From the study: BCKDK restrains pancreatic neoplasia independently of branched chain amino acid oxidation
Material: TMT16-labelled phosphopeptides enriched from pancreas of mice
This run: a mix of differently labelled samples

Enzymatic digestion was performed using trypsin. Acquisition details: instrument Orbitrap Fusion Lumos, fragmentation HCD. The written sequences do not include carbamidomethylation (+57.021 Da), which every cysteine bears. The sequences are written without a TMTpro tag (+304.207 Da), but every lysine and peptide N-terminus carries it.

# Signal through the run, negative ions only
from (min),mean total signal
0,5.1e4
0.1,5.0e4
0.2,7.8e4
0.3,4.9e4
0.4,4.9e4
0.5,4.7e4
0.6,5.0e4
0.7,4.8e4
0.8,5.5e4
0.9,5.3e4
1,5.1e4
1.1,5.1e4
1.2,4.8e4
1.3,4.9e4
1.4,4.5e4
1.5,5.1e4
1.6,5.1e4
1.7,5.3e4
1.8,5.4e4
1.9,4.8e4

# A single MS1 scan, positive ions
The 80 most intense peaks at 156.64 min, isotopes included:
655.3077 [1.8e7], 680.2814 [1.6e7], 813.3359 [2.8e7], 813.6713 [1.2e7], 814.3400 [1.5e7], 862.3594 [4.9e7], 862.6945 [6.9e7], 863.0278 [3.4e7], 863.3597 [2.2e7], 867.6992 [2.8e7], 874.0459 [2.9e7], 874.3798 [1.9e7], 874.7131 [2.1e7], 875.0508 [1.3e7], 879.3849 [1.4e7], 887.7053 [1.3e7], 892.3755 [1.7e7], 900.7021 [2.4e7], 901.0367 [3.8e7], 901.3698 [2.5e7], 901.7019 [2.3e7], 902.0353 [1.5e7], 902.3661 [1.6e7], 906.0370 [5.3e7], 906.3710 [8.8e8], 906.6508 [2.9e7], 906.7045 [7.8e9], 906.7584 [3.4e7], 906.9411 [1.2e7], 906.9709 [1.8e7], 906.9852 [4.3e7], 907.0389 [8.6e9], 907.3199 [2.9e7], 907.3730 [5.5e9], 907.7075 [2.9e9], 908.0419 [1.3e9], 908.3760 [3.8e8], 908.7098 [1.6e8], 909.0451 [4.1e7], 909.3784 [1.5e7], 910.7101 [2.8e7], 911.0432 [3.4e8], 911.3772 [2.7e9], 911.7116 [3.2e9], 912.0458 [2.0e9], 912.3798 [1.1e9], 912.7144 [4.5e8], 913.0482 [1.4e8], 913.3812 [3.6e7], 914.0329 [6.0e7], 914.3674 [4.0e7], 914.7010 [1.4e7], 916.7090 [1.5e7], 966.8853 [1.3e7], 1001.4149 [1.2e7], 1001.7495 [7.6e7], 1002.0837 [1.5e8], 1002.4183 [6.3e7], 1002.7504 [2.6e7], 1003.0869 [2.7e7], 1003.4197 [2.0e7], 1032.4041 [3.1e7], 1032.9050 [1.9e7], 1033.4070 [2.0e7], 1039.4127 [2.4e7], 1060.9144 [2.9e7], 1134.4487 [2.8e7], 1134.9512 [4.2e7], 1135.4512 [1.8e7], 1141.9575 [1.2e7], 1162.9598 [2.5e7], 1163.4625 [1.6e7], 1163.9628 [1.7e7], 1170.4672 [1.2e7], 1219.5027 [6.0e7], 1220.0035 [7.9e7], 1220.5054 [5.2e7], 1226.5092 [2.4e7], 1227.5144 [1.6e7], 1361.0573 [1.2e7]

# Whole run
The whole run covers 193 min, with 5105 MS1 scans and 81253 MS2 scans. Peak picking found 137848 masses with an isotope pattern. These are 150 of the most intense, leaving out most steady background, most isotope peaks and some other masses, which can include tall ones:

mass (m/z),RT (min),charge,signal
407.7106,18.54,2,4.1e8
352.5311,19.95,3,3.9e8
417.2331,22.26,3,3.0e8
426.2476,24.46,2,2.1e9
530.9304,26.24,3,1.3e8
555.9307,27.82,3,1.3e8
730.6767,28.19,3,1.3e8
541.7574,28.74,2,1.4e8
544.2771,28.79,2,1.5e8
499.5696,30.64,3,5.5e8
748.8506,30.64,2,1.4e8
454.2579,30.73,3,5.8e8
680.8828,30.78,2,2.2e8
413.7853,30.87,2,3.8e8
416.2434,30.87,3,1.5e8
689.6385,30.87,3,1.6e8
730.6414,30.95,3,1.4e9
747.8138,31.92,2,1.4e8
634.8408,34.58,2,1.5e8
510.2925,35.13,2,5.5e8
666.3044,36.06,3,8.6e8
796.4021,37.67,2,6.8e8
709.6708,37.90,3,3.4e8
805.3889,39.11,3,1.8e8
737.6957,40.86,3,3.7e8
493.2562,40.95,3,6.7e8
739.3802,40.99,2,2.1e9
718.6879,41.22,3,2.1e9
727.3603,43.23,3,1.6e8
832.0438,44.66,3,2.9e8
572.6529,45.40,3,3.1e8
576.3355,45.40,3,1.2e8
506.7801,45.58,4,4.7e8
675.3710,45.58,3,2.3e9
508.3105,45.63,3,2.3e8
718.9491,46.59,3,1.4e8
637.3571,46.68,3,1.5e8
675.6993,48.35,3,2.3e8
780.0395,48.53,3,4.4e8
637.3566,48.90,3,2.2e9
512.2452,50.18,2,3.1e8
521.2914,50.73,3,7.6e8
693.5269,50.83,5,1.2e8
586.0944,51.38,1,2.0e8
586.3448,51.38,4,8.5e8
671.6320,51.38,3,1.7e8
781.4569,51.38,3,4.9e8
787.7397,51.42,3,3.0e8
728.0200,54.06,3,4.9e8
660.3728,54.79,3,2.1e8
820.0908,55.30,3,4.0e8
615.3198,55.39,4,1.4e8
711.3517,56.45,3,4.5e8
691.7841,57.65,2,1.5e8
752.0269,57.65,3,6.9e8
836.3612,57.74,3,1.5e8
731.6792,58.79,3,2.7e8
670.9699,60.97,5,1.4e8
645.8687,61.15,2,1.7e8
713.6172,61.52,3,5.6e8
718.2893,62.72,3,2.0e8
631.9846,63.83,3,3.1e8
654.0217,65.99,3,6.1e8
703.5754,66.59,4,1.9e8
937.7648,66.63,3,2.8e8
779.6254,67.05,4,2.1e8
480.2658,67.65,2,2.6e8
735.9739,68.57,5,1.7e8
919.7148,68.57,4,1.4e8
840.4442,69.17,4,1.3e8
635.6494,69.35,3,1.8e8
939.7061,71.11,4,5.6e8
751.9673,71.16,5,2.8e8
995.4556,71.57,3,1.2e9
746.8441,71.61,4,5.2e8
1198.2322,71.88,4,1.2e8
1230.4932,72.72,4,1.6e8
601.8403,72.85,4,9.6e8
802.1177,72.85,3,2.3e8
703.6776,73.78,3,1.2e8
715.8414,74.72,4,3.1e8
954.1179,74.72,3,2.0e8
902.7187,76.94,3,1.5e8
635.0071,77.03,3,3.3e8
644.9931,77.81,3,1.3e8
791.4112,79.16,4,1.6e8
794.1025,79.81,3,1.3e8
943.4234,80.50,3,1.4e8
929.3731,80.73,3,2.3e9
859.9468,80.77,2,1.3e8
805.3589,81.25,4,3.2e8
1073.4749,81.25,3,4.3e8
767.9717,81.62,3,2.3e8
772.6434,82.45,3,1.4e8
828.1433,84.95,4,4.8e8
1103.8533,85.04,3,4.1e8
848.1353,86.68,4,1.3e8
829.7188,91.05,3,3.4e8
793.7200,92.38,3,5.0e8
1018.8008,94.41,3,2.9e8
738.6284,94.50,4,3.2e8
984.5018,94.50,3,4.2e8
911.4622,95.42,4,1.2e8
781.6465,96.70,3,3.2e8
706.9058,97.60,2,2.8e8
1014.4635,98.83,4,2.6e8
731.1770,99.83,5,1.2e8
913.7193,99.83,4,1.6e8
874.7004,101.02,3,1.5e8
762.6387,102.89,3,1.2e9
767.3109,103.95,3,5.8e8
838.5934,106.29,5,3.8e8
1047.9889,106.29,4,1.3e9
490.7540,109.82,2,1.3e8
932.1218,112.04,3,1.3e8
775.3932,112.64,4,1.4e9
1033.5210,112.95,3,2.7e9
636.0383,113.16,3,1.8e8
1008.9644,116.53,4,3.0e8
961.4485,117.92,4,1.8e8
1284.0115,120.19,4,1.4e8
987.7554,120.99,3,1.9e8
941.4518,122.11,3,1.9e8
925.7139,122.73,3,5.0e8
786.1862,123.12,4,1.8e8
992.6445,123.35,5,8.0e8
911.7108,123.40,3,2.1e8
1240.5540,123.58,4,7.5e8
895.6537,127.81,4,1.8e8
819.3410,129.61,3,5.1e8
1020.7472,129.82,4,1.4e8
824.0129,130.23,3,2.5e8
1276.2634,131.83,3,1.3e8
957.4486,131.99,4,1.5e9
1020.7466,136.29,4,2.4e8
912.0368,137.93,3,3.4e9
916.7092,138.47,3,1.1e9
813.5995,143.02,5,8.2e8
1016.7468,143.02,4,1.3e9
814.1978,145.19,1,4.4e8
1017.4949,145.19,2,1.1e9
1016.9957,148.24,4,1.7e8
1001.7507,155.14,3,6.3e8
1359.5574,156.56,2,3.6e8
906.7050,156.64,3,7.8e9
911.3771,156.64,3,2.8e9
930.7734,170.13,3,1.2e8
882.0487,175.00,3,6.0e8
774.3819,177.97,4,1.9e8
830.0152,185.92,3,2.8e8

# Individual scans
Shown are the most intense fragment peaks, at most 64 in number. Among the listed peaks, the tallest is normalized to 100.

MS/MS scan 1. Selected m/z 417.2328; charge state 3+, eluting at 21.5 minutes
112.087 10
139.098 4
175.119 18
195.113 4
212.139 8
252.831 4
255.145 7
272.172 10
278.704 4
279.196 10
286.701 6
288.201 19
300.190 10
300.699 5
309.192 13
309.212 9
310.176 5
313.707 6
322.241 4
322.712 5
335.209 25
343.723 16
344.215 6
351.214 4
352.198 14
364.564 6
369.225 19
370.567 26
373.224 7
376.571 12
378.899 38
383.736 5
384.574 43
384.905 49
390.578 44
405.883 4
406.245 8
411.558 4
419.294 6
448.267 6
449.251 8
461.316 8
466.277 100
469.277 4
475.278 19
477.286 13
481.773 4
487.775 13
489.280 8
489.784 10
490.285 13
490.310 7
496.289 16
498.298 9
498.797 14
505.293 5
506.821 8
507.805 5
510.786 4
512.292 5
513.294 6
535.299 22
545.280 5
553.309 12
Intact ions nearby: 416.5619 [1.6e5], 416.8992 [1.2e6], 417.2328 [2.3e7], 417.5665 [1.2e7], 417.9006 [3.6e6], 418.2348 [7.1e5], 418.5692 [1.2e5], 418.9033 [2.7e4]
Peak assignments: 175.119 is y1, 272.172 is y2, 369.225 is y3, 466.277 is y4, 461.316 is b1, 309.212 is b2++, 255.145 is y2-NH3, 351.214 is y3-H2O, 352.198 is y3-NH3, 448.267 is y4-H2O, 449.251 is y4-NH3, 535.299 is y5-H3PO4, 300.699 is b2-NH3++, 343.723 is b3-H3PO4++, 384.574 is parent-H3PO4+++, 411.558 is parent-NH3+++, 112.087 is imm(R-NH3), 384.905 is parent-H3PO4+++ isotope
Proposed sequence: RRS(ph)PPPR
How sure: near certain
From: Serine/arginine-rich splicing factor 3 (Srsf3, P84104)

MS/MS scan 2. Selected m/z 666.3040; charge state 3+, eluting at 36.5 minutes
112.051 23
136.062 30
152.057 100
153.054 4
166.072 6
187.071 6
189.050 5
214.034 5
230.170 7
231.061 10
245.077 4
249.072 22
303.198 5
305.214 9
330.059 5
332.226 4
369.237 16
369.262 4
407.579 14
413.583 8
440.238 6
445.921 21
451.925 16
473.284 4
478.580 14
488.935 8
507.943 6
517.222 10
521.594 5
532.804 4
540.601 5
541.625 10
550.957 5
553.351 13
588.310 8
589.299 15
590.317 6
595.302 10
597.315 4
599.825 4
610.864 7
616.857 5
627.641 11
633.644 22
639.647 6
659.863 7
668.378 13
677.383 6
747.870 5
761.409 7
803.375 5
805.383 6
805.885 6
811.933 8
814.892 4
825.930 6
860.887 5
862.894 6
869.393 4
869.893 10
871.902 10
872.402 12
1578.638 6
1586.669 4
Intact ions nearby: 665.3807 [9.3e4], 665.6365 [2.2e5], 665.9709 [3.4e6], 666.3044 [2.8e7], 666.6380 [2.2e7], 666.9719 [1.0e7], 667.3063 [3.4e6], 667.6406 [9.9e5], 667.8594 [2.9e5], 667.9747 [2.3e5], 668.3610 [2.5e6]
Peak assignments: 249.072 is y2, 369.262 is b1++, 659.863 is b5++, 231.061 is y2-H2O, 553.351 is b4-H3PO4++, 610.864 is b5-H3PO4++, 668.378 is b6-H3PO4++, 761.409 is b8-H3PO4++, 825.930 is b9-H3PO4++, 633.644 is parent-H3PO4+++, 305.214 is tag ion
Proposed sequence: KRET(ph)DDEGEDD
How sure: near certain
From: Acidic leucine-rich nuclear phosphoprotein 32 family member B (Anp32b, Q9EST5)

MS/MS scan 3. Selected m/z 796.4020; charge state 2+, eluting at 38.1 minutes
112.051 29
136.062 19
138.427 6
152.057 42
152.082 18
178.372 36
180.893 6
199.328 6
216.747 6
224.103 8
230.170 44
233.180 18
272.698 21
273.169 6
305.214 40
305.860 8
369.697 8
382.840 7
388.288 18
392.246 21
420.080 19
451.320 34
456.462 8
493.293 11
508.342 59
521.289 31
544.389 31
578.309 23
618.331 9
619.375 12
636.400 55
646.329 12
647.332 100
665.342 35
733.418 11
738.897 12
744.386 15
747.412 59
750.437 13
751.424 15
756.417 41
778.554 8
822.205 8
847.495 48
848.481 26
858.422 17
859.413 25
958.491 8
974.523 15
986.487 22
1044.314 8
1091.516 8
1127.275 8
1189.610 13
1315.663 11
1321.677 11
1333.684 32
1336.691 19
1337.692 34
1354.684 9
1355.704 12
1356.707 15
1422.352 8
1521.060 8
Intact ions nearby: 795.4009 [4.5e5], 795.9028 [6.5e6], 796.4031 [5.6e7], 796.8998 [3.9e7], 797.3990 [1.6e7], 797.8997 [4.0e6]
Peak assignments: 451.320 is y1, 508.342 is y2, 636.400 is y3, 750.437 is y4, 847.495 is y5, 392.246 is b1, 521.289 is b2, 578.309 is b3, 619.375 is y3-NH3, 733.418 is y4-NH3, 647.332 is b4-H3PO4, 744.386 is b5-H3PO4, 858.422 is b6-H3PO4, 986.487 is b7-H3PO4, 493.293 is a2, 747.412 is parent-H3PO4++, 305.214 is tag ion
Proposed sequence: SEGS(ph)PNQGK
How sure: near certain
From: Ribosome-binding protein 1 (Rrbp1, Q99PL5)

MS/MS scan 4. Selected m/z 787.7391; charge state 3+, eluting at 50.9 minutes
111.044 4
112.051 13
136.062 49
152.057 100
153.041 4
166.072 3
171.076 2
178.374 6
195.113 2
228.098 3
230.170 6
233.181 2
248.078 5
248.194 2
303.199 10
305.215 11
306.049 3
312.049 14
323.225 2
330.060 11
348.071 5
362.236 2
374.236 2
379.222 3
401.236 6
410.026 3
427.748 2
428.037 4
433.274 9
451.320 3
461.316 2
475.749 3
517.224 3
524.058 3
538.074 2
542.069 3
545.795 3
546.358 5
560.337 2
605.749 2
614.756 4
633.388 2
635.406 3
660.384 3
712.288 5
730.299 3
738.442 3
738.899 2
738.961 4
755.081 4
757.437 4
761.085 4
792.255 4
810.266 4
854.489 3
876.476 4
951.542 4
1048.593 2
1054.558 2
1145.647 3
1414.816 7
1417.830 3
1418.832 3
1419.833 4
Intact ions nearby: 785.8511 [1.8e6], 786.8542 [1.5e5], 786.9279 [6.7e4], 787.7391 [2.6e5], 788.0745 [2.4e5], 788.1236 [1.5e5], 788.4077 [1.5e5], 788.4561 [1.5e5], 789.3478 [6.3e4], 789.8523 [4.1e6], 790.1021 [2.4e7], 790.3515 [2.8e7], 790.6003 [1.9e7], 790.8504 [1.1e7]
Peak assignments: 660.384 is y6, 757.437 is y7, 379.222 is y7++, 854.489 is y8, 427.748 is y8++, 951.542 is y9, 1048.593 is y10, 1145.647 is y11, 461.316 is b1, 475.749 is b5-H3PO4++, 755.081 is parent-H3PO4+++, 305.215 is tag ion
Proposed sequence: RRS(ph)PS(ph)PAPPPPPPPPPPR
How sure: very likely
From: Serine/arginine repetitive matrix protein 1 (Srrm1, Q52KI8)

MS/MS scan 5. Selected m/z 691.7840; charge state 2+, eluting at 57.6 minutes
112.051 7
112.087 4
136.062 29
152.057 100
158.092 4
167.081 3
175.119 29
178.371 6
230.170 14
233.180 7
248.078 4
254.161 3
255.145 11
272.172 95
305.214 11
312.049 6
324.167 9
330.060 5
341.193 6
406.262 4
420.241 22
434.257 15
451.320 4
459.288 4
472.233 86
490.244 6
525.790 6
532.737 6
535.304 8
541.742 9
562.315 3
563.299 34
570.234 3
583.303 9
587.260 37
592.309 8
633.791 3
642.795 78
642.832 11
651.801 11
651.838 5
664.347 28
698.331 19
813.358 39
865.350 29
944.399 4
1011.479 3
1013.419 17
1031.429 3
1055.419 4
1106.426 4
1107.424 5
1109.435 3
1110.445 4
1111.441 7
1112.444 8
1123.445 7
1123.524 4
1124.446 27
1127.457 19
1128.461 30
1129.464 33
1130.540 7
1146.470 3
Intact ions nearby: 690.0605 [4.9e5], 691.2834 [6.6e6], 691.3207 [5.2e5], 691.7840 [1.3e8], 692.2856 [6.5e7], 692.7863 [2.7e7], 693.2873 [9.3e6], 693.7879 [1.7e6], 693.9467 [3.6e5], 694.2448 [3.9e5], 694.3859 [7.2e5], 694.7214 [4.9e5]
Peak assignments: 175.119 is y1, 272.172 is y2, 420.241 is b1, 583.303 is b2, 698.331 is b3, 813.358 is b4, 944.399 is b5, 158.092 is y1-NH3, 254.161 is y2-H2O, 255.145 is y2-NH3, 341.193 is y3-H3PO4, 472.233 is y4-H3PO4, 587.260 is y5-H3PO4, 865.350 is y7-H3PO4, 1013.419 is b6-H3PO4, 642.795 is parent-H3PO4++, 112.087 is imm(R-NH3), 305.214 is tag ion
Proposed sequence: DYDDMS(ph)PR
How sure: near certain
From: Heterogeneous nuclear ribonucleoprotein K (Hnrnpk, P61979)

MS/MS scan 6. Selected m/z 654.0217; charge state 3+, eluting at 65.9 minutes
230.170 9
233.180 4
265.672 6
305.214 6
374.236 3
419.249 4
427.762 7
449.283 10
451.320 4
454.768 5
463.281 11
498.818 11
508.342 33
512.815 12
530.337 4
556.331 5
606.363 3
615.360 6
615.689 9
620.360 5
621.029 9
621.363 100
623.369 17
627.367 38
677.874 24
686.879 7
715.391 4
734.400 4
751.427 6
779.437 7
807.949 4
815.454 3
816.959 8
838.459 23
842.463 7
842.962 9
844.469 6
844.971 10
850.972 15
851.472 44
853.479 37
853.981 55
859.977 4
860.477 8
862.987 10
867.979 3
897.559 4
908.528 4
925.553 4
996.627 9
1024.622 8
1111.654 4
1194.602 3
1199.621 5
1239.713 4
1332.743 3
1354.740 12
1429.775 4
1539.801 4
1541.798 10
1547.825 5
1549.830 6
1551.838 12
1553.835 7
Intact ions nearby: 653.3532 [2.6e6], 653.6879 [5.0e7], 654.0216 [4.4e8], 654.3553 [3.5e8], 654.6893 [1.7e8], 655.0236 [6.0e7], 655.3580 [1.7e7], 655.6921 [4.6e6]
Peak assignments: 451.320 is y1, 508.342 is y2, 623.369 is y3, 751.427 is y4, 1332.743 is y10, 734.400 is y4-NH3, 530.337 is b2-H3PO4, 265.672 is b2-H3PO4++, 427.762 is b5-H3PO4++, 925.553 is b6-H3PO4, 463.281 is b6-H3PO4++, 1024.622 is b7-H3PO4, 512.815 is b7-H3PO4++, 1111.654 is b8-H3PO4, 556.331 is b8-H3PO4++, 1239.713 is b9-H3PO4, 620.360 is b9-H3PO4++, 1354.740 is b10-H3PO4, 677.874 is b10-H3PO4++, 621.363 is parent-H3PO4+++, 305.214 is tag ion
Proposed sequence: S(ph)RPLNAVSQDGK
How sure: near certain
From: Y-box-binding protein 3 (Ybx3, Q9JKB3)

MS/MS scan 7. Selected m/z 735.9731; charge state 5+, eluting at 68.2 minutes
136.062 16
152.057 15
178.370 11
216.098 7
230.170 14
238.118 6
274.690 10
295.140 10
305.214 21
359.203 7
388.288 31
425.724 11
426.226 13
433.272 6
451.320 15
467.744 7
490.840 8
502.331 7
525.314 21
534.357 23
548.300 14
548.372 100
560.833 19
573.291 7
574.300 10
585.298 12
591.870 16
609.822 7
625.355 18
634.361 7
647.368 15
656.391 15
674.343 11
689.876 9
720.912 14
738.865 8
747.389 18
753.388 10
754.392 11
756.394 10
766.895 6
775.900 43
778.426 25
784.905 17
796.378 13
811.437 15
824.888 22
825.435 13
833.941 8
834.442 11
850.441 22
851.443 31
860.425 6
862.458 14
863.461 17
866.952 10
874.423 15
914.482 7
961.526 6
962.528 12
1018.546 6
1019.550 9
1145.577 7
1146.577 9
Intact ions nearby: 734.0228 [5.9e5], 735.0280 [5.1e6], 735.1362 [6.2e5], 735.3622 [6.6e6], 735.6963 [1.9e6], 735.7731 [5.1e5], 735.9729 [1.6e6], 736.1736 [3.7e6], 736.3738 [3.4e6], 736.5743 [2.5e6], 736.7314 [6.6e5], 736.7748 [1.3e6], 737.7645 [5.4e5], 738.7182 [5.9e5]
Peak assignments: 451.320 is y1, 548.372 is y2, 274.690 is y2++, 490.840 is y3++, 534.357 is y4++, 591.870 is y5++, 656.391 is y6++, 720.912 is y7++, 778.426 is y8++, 914.482 is y11++, 433.272 is b1, 574.300 is b4++, 609.822 is b5++, 674.343 is b6++, 738.865 is b7++, 796.378 is b8++, 824.888 is b9++, 874.423 is b10++, 833.941 is y9-NH3++, 525.314 is b4-H3PO4++, 560.833 is b5-H3PO4++, 625.355 is b6-H3PO4++, 689.876 is b7-H3PO4++, 747.389 is b8-H3PO4++, 775.900 is b9-H3PO4++, 825.435 is b10-H3PO4++, 216.098 is internal SQ, 305.214 is tag ion, 834.442 is y9-NH3++ isotope
Proposed sequence: QKS(ph)DAEEDGVTGSQDEEDSKPK
How sure: near certain
From: Calnexin (Canx, P35564)

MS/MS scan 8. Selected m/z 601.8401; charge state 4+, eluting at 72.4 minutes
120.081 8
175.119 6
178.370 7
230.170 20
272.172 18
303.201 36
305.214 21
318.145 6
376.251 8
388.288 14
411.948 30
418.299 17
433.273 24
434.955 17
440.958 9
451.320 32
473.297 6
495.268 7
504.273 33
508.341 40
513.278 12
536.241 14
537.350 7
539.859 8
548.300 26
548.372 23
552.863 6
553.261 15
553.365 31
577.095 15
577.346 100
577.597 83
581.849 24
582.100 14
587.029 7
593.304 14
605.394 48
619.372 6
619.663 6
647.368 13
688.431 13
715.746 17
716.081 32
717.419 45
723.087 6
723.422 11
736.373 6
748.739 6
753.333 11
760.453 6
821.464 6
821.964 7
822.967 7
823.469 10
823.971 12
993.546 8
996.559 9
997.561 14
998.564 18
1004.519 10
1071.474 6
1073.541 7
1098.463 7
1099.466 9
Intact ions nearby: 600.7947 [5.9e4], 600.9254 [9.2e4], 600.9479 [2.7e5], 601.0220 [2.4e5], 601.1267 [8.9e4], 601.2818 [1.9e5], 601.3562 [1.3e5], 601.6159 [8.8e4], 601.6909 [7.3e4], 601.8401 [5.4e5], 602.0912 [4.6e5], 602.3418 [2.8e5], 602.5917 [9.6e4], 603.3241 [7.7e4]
Peak assignments: 451.320 is y1, 548.372 is y2, 411.948 is y5+++, 376.251 is b1, 433.273 is b2, 548.300 is b3, 647.368 is b4, 760.453 is b5, 1004.519 is b7, 619.663 is b11+++, 1073.541 is b8-H3PO4, 619.372 is a4, 577.346 is parent-H3PO4++++, 305.214 is tag ion, 577.597 is parent-H3PO4++++ isotope
Proposed sequence: AGDVLEDS(ph)PKRPK
How sure: near certain
From: Hepatoma-derived growth factor (Hdgf, P51859)

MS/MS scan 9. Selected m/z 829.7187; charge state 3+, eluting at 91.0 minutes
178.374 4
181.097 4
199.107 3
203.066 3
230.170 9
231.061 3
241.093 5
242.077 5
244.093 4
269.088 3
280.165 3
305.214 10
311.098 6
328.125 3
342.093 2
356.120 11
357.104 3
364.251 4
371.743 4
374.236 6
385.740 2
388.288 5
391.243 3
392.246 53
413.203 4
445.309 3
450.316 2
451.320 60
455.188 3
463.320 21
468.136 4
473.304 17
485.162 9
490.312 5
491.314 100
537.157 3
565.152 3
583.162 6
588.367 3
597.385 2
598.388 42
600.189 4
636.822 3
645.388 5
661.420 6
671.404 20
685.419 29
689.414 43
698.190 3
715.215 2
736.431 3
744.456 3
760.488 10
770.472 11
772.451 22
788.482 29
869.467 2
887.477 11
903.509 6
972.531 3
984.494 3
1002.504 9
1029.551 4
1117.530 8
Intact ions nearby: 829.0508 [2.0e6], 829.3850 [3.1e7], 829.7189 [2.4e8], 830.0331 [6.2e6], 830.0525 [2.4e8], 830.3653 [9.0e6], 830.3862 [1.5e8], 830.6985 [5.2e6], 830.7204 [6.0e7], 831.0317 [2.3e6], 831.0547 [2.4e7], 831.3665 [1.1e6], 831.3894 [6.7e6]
Peak assignments: 451.320 is y1, 598.388 is y2, 685.419 is y3, 772.451 is y4, 887.477 is y5, 1002.504 is y6, 1117.530 is y7, 392.246 is b1, 491.314 is b2, 588.367 is b3, 689.414 is b4, 788.482 is b5, 903.509 is b6, 869.467 is y5-H2O, 984.494 is y6-H2O, 473.304 is b2-H2O, 671.404 is b4-H2O, 770.472 is b5-H2O, 972.531 is b7-H3PO4, 1029.551 is b8-H3PO4, 364.251 is a1, 463.320 is a2, 661.420 is a4, 760.488 is a5, 181.097 is internal PT-H2O, 199.107 is internal PT, 203.066 is internal DS, 231.061 is internal DD, 244.093 is internal NE, 413.203 is internal PTVD, 305.214 is tag ion
Proposed sequence: SVPTVDS(ph)GNEDDDSSFK
How sure: near certain
From: Eukaryotic translation initiation factor 5B (Eif5b, Q05D44)

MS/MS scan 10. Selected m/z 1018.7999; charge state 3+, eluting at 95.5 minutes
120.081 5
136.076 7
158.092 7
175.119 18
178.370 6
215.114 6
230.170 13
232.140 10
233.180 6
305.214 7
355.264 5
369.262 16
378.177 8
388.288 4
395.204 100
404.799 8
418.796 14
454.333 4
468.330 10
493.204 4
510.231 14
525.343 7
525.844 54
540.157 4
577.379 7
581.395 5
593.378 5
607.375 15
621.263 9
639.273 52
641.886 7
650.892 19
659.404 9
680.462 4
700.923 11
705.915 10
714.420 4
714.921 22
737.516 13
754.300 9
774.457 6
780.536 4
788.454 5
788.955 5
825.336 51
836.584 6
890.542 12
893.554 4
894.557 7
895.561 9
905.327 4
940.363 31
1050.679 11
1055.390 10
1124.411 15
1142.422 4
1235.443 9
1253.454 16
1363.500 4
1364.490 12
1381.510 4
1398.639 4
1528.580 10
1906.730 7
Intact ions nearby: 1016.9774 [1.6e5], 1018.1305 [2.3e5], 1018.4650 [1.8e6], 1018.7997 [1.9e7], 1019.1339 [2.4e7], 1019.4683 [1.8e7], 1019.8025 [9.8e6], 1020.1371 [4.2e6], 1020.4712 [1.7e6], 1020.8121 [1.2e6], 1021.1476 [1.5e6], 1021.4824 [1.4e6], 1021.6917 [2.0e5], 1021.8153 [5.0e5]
Peak assignments: 175.119 is y1, 232.140 is y2, 395.204 is y3, 510.231 is y4, 639.273 is y5, 754.300 is y6, 825.336 is y7, 940.363 is y8, 1055.390 is y9, 737.516 is b1, 369.262 is b1++, 836.584 is b2, 418.796 is b2++, 468.330 is b3++, 1050.679 is b4, 525.844 is b4++, 607.375 is b5++, 650.892 is b6++, 714.921 is b7++, 788.454 is b8++, 158.092 is y1-NH3, 215.114 is y2-NH3, 378.177 is y3-NH3, 493.204 is y4-NH3, 621.263 is y5-H2O, 1124.411 is y10-H3PO4, 1253.454 is y11-H3PO4, 1381.510 is y12-H3PO4, 1528.580 is y13-H3PO4, 1906.730 is y16-H3PO4, 641.886 is b6-H2O++, 705.915 is b7-H2O++, 120.081 is imm(F), 136.076 is imm(Y), 305.214 is tag ion, 788.955 is b8++ isotope
Proposed sequence: KVVDYSQFQES(ph)DDADEDYGR
How sure: near certain
From: Nuclear ubiquitous casein and cyclin-dependent kinase substrate 1 (Nucks1, Q80XU3)

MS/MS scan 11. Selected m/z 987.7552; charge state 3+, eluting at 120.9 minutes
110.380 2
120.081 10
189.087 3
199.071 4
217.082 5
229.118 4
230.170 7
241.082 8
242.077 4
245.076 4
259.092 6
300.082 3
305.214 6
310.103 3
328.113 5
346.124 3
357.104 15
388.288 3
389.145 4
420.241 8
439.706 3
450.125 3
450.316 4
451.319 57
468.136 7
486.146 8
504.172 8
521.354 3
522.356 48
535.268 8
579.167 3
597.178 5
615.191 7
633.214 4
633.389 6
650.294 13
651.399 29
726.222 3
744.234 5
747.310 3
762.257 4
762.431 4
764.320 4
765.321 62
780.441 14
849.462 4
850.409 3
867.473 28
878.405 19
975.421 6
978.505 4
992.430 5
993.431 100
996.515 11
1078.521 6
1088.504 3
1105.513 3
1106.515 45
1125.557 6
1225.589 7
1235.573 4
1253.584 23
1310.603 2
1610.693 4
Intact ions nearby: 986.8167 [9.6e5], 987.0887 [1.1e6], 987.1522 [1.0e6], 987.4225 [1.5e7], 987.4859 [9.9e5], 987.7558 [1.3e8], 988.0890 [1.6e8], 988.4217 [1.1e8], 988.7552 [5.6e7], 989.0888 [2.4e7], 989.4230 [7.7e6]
Peak assignments: 451.319 is y1, 522.356 is y2, 651.399 is y3, 780.441 is y4, 867.473 is y5, 996.515 is y6, 1125.557 is y7, 420.241 is b1, 535.268 is b2, 650.294 is b3, 765.321 is b4, 878.405 is b5, 993.431 is b6, 1106.515 is b7, 1253.584 is b8, 1310.603 is b9, 633.389 is y3-H2O, 762.431 is y4-H2O, 849.462 is y5-H2O, 978.505 is y6-H2O, 1610.693 is y12-H3PO4, 747.310 is b4-H2O, 975.421 is b6-H2O, 1088.504 is b7-H2O, 1235.573 is b8-H2O, 850.409 is a5, 1078.521 is a7, 1225.589 is a8, 189.087 is internal ES-CO, 199.071 is internal ES-H2O, 217.082 is internal ES, 229.118 is internal DI, 241.082 is internal EE-H2O, 245.076 is internal DE, 259.092 is internal EE, 328.113 is internal EES-H2O, 346.124 is internal EES, 120.081 is imm(F), 305.214 is tag ion
Proposed sequence: DDDDIDLFGS(ph)DDEEESEEAK
How sure: near certain
From: Elongation factor 1-beta (Eef1b, O70251)

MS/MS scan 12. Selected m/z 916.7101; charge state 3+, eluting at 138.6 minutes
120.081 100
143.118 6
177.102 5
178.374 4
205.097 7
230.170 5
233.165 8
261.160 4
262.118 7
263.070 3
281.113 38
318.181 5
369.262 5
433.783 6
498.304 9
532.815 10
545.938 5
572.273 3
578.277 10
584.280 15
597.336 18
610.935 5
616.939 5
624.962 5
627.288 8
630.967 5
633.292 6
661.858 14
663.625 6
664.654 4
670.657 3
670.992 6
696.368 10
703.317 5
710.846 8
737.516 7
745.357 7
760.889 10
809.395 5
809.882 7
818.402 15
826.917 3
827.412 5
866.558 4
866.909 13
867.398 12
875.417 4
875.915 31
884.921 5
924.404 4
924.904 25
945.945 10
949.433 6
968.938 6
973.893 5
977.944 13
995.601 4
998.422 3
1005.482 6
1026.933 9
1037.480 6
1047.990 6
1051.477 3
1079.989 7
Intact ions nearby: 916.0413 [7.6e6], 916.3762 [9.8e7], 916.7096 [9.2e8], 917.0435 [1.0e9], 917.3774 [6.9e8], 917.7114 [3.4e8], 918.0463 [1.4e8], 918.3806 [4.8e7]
Peak assignments: 281.113 is y2, 737.516 is b1, 369.262 is b1++, 866.558 is b2, 433.783 is b2++, 995.601 is b3, 498.304 is b3++, 710.846 is b6++, 973.893 is b10++, 532.815 is b4-H3PO4++, 597.336 is b5-H3PO4++, 661.858 is b6-H3PO4++, 745.357 is b7-H3PO4++, 809.882 is b8-H3PO4++, 867.398 is b9-H3PO4++, 924.904 is b10-H3PO4++, 998.422 is b11-H3PO4++, 1026.933 is b12-H3PO4++, 177.102 is internal GF-CO, 205.097 is internal GF, 233.165 is internal LF-CO, 261.160 is internal LF, 262.118 is internal GFG, 263.070 is internal DM(ox), 318.181 is internal FGL, 120.081 is imm(F)
Proposed sequence: KEES(ph)EES(ph)EDDM(ox)GFGLFD
How sure: near certain
From: Large ribosomal subunit protein P1 (Rplp1, P47955)

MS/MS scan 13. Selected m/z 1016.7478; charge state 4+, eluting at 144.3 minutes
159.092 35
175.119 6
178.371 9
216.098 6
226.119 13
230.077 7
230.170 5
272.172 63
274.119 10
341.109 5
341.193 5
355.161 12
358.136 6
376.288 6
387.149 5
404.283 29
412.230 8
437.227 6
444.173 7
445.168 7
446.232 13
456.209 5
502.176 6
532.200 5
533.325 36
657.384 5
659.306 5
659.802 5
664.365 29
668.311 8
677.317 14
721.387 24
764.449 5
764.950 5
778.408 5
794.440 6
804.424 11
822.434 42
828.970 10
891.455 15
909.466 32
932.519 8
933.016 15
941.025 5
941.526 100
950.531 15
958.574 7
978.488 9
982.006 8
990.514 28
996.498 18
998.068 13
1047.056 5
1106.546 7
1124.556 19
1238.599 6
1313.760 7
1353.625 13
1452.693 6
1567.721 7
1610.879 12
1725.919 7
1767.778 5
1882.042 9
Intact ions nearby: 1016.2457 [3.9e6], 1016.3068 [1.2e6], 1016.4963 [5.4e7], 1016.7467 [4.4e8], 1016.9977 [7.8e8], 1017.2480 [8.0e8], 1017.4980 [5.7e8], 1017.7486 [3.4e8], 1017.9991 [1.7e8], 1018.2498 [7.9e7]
Peak assignments: 175.119 is y1, 272.172 is y2, 990.514 is y14++, 1047.056 is y15++, 404.283 is b1, 533.325 is b2, 664.365 is b3, 721.387 is b4, 822.434 is b5, 909.466 is b6, 996.498 is b7, 1124.556 is b8, 1238.599 is b9, 1353.625 is b10, 1452.693 is b11, 1567.721 is b12, 341.193 is y3-H3PO4, 412.230 is y4-H3PO4, 958.574 is y6-H3PO4, 1313.760 is y9-H3PO4, 657.384 is y9-H3PO4++, 764.449 is y11-H3PO4++, 828.970 is y12-H3PO4++, 1882.042 is y14-H3PO4, 941.526 is y14-H3PO4++, 982.006 is y14-NH3++, 998.068 is y15-H3PO4++, 804.424 is b5-H2O, 891.455 is b6-H2O, 978.488 is b7-H2O, 1106.546 is b8-H2O, 1767.778 is b14-H2O, 376.288 is a1, 794.440 is a5, 216.098 is internal SQ, 226.119 is internal PQ, 230.077 is internal ND, 274.119 is internal SW, 355.161 is internal PQE, 358.136 is internal QND, 444.173 is internal NDVD, 445.168 is internal SQND, 456.209 is internal PQET, 159.092 is imm(W), 764.950 is y11-H3PO4++ isotope
Proposed sequence: VEMGTSSQNDVDMSWIPQETLNQINKAS(ph)PR
How sure: near certain
From: Translocon-associated protein subunit alpha (Ssr1, Q9CY50)

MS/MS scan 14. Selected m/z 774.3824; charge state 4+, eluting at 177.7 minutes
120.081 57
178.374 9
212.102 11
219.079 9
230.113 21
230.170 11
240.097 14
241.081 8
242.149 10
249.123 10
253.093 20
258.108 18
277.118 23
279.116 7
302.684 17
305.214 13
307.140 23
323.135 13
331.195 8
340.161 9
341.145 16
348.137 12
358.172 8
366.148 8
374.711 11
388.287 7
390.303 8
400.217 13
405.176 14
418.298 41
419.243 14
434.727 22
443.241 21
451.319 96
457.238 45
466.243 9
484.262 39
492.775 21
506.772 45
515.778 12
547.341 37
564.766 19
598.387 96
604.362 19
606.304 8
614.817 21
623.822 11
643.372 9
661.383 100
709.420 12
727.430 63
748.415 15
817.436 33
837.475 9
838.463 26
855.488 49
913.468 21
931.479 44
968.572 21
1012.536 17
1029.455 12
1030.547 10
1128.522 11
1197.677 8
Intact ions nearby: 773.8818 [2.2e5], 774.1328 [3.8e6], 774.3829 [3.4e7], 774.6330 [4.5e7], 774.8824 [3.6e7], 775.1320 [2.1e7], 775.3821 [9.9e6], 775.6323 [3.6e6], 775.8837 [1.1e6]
Peak assignments: 451.319 is y1, 598.387 is y2, 727.430 is y3, 855.488 is y4, 968.572 is y5, 1197.677 is y7, 418.298 is b1, 547.341 is b2, 604.362 is b3, 661.383 is b4, 748.415 is b5, 1029.455 is b7, 1128.522 is b8, 709.420 is y3-H2O, 837.475 is y4-H2O, 838.463 is y4-NH3, 419.243 is y4-H2O++, 643.372 is b4-H2O, 817.436 is b6-H3PO4, 931.479 is b7-H3PO4, 1030.547 is b8-H3PO4, 390.303 is a1, 212.102 is internal QT-H2O, 219.079 is internal SM, 230.113 is internal QT, 240.097 is internal EQ-H2O, 242.149 is internal QI, 249.123 is internal FE-CO, 258.108 is internal EQ, 277.118 is internal FE, 279.116 is internal MF, 340.161 is internal QTQ-H2O, 348.137 is internal FSM-H2O, 358.172 is internal QTQ, 366.148 is internal FSM, 405.176 is internal FEQ, 120.081 is imm(F), 305.214 is tag ion
Proposed sequence: IEGGSS(ph)NVFSMFEQTQIQEFK
How sure: near certain
From: Myosin regulatory light chain 2, ventricular/cardiac muscle isoform (Myl2, P51667)

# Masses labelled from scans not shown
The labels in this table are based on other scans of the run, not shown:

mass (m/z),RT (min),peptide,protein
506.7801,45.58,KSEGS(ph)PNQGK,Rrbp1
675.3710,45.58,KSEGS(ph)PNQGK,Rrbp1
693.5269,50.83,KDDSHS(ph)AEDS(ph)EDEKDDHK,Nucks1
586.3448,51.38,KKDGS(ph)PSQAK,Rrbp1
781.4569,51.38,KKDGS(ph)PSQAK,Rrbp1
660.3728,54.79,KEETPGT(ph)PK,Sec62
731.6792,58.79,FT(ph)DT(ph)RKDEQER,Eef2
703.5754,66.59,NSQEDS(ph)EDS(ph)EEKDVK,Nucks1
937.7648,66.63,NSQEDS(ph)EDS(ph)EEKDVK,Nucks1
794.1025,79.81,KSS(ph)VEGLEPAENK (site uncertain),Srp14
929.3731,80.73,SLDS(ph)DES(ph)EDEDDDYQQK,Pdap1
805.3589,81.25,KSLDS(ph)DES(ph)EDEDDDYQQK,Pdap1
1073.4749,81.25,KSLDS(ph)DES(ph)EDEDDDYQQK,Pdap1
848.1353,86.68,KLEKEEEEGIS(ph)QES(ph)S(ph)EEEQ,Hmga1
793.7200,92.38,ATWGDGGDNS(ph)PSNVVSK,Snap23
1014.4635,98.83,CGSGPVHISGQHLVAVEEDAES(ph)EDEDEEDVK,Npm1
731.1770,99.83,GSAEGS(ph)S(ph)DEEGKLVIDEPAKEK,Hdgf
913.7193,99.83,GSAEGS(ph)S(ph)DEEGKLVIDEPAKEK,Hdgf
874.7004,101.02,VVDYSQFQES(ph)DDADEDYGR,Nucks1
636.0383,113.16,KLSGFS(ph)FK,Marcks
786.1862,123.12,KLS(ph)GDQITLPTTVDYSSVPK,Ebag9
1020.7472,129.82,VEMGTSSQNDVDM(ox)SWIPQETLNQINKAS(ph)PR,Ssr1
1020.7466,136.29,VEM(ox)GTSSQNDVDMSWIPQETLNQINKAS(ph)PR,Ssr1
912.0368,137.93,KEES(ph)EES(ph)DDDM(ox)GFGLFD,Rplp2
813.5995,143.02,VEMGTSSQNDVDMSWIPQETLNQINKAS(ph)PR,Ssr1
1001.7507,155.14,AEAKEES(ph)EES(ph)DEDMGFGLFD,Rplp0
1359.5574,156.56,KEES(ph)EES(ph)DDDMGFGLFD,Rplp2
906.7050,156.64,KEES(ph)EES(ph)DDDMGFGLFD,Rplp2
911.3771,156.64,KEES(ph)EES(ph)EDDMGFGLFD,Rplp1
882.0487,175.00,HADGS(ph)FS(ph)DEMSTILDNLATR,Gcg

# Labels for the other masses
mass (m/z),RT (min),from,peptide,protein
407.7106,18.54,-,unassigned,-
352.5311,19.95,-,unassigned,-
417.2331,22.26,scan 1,RRS(ph)PPPR,Srsf3
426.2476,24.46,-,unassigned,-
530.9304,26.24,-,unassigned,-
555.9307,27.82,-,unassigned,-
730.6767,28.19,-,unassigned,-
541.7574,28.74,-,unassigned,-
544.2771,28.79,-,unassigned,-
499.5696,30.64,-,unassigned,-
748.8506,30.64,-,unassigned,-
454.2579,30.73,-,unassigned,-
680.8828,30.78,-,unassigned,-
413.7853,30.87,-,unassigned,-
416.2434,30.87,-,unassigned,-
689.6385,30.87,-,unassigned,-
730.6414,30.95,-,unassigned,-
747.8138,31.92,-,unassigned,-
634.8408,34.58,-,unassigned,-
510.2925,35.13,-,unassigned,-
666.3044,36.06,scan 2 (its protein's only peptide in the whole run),KRET(ph)DDEGEDD,Anp32b (rests on one peptide)
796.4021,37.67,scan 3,SEGS(ph)PNQGK,Rrbp1
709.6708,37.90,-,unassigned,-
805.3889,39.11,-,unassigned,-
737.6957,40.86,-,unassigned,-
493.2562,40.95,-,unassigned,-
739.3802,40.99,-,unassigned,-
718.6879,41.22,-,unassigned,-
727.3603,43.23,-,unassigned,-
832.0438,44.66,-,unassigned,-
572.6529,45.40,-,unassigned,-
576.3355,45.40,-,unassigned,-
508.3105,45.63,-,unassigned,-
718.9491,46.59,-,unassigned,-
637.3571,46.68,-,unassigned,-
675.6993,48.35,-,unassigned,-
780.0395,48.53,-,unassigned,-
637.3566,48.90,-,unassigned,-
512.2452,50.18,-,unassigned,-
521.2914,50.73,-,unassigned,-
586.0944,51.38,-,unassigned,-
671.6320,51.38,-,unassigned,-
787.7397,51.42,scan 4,RRS(ph)PS(ph)PAPPPPPPPPPPR,Srrm1
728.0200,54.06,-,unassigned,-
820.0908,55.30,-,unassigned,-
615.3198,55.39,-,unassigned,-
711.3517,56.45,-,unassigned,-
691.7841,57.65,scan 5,DYDDMS(ph)PR,Hnrnpk
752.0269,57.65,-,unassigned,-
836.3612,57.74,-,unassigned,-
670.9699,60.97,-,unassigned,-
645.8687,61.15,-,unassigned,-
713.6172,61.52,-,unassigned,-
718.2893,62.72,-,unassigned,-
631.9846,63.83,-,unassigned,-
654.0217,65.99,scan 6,S(ph)RPLNAVSQDGK,Ybx3
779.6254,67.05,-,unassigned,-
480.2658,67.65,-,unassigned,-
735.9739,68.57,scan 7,QKS(ph)DAEEDGVTGSQDEEDSKPK,Canx
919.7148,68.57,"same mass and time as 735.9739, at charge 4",QKS(ph)DAEEDGVTGSQDEEDSKPK,Canx
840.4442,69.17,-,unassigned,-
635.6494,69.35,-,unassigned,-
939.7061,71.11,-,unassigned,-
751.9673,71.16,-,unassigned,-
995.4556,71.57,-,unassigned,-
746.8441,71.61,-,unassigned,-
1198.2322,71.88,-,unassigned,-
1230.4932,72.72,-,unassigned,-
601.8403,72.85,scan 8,AGDVLEDS(ph)PKRPK,Hdgf
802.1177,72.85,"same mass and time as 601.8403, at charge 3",AGDVLEDS(ph)PKRPK,Hdgf
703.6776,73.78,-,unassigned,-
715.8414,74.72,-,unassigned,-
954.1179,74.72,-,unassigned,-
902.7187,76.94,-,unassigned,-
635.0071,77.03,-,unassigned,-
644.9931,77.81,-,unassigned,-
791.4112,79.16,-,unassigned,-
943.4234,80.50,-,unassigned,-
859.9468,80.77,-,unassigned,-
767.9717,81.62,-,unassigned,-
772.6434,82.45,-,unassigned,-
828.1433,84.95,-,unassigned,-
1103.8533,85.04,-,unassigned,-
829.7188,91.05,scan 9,SVPTVDS(ph)GNEDDDSSFK,Eif5b
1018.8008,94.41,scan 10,KVVDYSQFQES(ph)DDADEDYGR,Nucks1
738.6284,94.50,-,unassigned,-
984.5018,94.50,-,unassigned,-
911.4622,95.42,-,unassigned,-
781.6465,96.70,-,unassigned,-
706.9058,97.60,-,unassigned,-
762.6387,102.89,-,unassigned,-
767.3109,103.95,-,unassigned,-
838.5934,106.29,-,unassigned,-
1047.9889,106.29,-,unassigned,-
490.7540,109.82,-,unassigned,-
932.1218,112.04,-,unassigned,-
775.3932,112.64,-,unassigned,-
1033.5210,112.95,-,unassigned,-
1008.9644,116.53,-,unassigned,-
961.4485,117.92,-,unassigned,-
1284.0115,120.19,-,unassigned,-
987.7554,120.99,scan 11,DDDDIDLFGS(ph)DDEEESEEAK,Eef1b
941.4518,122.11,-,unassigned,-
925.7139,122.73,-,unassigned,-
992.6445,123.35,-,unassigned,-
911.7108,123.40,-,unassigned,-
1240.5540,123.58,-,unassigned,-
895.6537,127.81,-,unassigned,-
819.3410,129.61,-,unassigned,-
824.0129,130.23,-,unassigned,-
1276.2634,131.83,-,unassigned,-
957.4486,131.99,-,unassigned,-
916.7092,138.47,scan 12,KEES(ph)EES(ph)EDDM(ox)GFGLFD,Rplp1
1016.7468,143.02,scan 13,VEMGTSSQNDVDMSWIPQETLNQINKAS(ph)PR,Ssr1
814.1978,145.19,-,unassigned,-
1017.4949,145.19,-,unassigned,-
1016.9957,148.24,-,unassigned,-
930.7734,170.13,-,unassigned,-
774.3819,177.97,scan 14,IEGGSS(ph)NVFSMFEQTQIQEFK,Myl2
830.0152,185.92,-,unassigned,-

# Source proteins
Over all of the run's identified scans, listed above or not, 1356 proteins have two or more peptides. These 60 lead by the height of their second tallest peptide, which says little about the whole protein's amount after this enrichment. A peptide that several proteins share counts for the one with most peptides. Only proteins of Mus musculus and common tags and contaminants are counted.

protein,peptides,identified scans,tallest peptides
"Ribosome-binding protein 1 (Rrbp1, Q99PL5)",49,165,2.3e9 8.5e8 6.8e8
"28 kDa heat- and acid-stable phosphoprotein (Pdap1, Q3UHX2)",12,72,2.3e9 4.3e8 6.3e6
"Nuclear ubiquitous casein and cyclin-dependent kinase substrate 1 (Nucks1, Q80XU3)",26,167,2.9e8 2.8e8 1.5e8
"Elongation factor 1-beta (Eef1b, O70251)",18,116,2.0e8 1.9e8 4.3e7
"Calnexin (Canx, P35564)",11,48,3.2e9 1.7e8 2.1e7
"Large ribosomal subunit protein P2 (Rplp2, P99027)",18,131,7.8e9 1.2e8 1.7e7
"Hepatoma-derived growth factor (Hdgf, P51859)",12,52,9.6e8 1.2e8 8.9e7
"Nucleophosmin (Npm1, Q61937)",37,107,2.6e8 1.0e8 3.3e7
"Chromogranin-A (Chga, P26339)",20,80,8.8e7 7.6e7 6.4e7
"Thyroid hormone receptor-associated protein 3 (Thrap3, Q569Z6)",37,74,1.2e8 7.4e7 7.0e7
"Serine/arginine repetitive matrix protein 1 (Srrm1, Q52KI8)",48,126,3.0e8 7.0e7 4.7e7
"La-related protein 1 (Larp1, Q6ZQ58)",37,152,1.6e8 6.7e7 5.5e7
"Elongation factor 2 (Eef2, P58252)",4,17,2.7e8 6.6e7 7.4e5
"Histone H1.4 (H1-4, P43274)",20,45,1.8e8 6.5e7 1.3e7
"Prostaglandin E synthase 3 (Ptges3, Q9R0Q7)",15,83,6.8e7 6.3e7 3.3e7
"Eukaryotic translation initiation factor 4B (Eif4b, Q8BGD9)",33,130,9.9e7 6.2e7 4.1e7
"Eukaryotic translation initiation factor 5B (Eif5b, Q05D44)",18,52,3.4e8 6.1e7 5.3e7
"AHNAK nucleoprotein (Ahnak, E9Q616)",50,86,5.4e7 5.1e7 3.1e7
"Translocation protein SEC62 (Sec62, Q8BU14)",18,41,2.1e8 4.7e7 3.4e7
"ATP-binding cassette sub-family F member 1 (Abcf1, Q6P542)",14,31,6.2e7 4.4e7 3.4e7
"Programmed cell death protein 5 (Pdcd5, P56812)",4,15,7.1e7 4.2e7 1.9e7
"Heat shock protein HSP 90-beta (Hsp90ab1, P11499)",6,13,9.8e7 4.2e7 2.2e6
"Myristoylated alanine-rich C-kinase substrate (Marcks, P26645)",12,43,1.8e8 3.9e7 3.0e7
"Microfibrillar-associated protein 1A (Mfap1a, C0HKD8)",9,43,6.0e7 3.5e7 2.8e7
"Heterogeneous nuclear ribonucleoprotein K (Hnrnpk, P61979)",8,26,1.5e8 3.5e7 1.5e6
"Calcium-regulated heat stable protein 1 (Carhsp1, Q9CR86)",5,19,4.9e7 3.4e7 2.2e7
"Receptor-binding cancer antigen expressed on SiSo cells (Ebag9, Q9D0V7)",3,9,1.8e8 3.3e7 0
"Bcl-2-associated transcription factor 1 (Bclaf1, Q8K019)",30,65,4.6e7 3.1e7 1.9e7
"182 kDa tankyrase-1-binding protein (Tnks1bp1, P58871)",40,72,2.8e7 2.8e7 2.3e7
"CD2 antigen cytoplasmic tail-binding protein 2 (Cd2bp2, Q9CWK3)",3,10,5.0e7 2.8e7 0
"Protein transport protein Sec61 subunit beta (Sec61b, Q9CQS8)",17,54,3.6e7 2.7e7 1.4e7
"Pancreatic alpha-amylase 2a5 (Amy2a5, P00688)",37,79,2.7e7 2.6e7 2.5e7
"Tumor protein D52 (Tpd52, Q62393)",11,28,4.1e7 2.6e7 4.7e6
"Glutamate-rich protein 5 (Erich5, Q8K0S2)",7,12,3.3e7 2.6e7 1.5e6
"Melanoma inhibitory activity protein 2 (Mia2, Q91ZV0)",20,72,4.8e7 2.4e7 2.1e7
"Apoptotic chromatin condensation inducer in the nucleus (Acin1, Q9JIX8)",26,57,2.3e7 2.2e7 2.0e7
"High mobility group protein B1 (Hmgb1, P63158)",8,34,2.7e7 2.1e7 1.9e7
"Scaffold attachment factor B1 (Safb, D3YXK2)",16,22,2.8e7 2.1e7 2.0e7
"Methylosome subunit pICln (Clns1a, Q923F1)",4,14,4.8e7 2.0e7 8.2e6
"Microtubule-associated protein 2 (Map2, P20357)",17,55,5.0e7 1.9e7 1.2e7
"Lamina-associated polypeptide 2, isoforms beta/delta/epsilon/gamma (Tmpo, Q61029)",14,54,8.8e7 1.9e7 8.6e6
"Elongation factor 1-delta (Eef1d, P57776)",16,42,7.1e7 1.9e7 1.6e7
"Bcl2-associated agonist of cell death (Bad, Q61337)",6,14,2.3e7 1.9e7 2.4e6
"Serine/arginine repetitive matrix protein 2 (Srrm2, Q8BTI8)",107,187,2.4e7 1.8e7 1.4e7
"Zinc finger Ran-binding domain-containing protein 2 (Zranb2, Q9R020)",12,20,4.8e7 1.8e7 5.1e6
"GRB10-interacting GYF protein 2 (Gigyf2, Q6Y7W8)",12,17,3.1e7 1.8e7 6.7e6
"Septin-2 (Septin2, P42208)",3,7,5.0e7 1.8e7 9.1e5
"Secretogranin-1 (Chgb, P16014)",28,51,2.0e7 1.7e7 9.5e6
"Protein NDRG1 (Ndrg1, Q62433)",11,28,1.7e7 1.7e7 1.5e7
"Ladinin-1 (Lad1, P57016)",11,18,2.0e7 1.7e7 1.5e7
"BAG family molecular chaperone regulator 3 (Bag3, Q9JLV1)",11,28,2.6e7 1.6e7 3.9e6
"Protein phosphatase inhibitor 2 (Ppp1r2, Q9DCL8)",7,27,4.8e7 1.6e7 3.4e6
"Myosin-9 (Myh9, Q8VDD5)",6,17,1.2e8 1.6e7 8.1e6
"Transcriptional regulator protein Pur-beta (Purb, O35295)",5,14,2.7e7 1.6e7 1.7e6
"Treacle protein (Tcof1, O08784)",14,19,1.6e7 1.5e7 1.0e7
"Y-box-binding protein 1 (Ybx1, P62960)",13,43,7.1e7 1.4e7 9.7e6
"La ribonucleoprotein 1B (Larp1b, F6U5V1)",9,22,8.1e7 1.3e7 3.9e6
"Ras GTPase-activating protein-binding protein 1 (G3bp1, P97855)",4,14,1.1e8 1.3e7 6.4e6
"Serine/arginine-rich splicing factor 9 (Srsf9, Q9D0B0)",3,9,3.2e7 1.3e7 3.5e6
"THUMP domain-containing protein 1 (Thumpd1, Q99J36)",3,4,1.5e7 1.3e7 1.2e6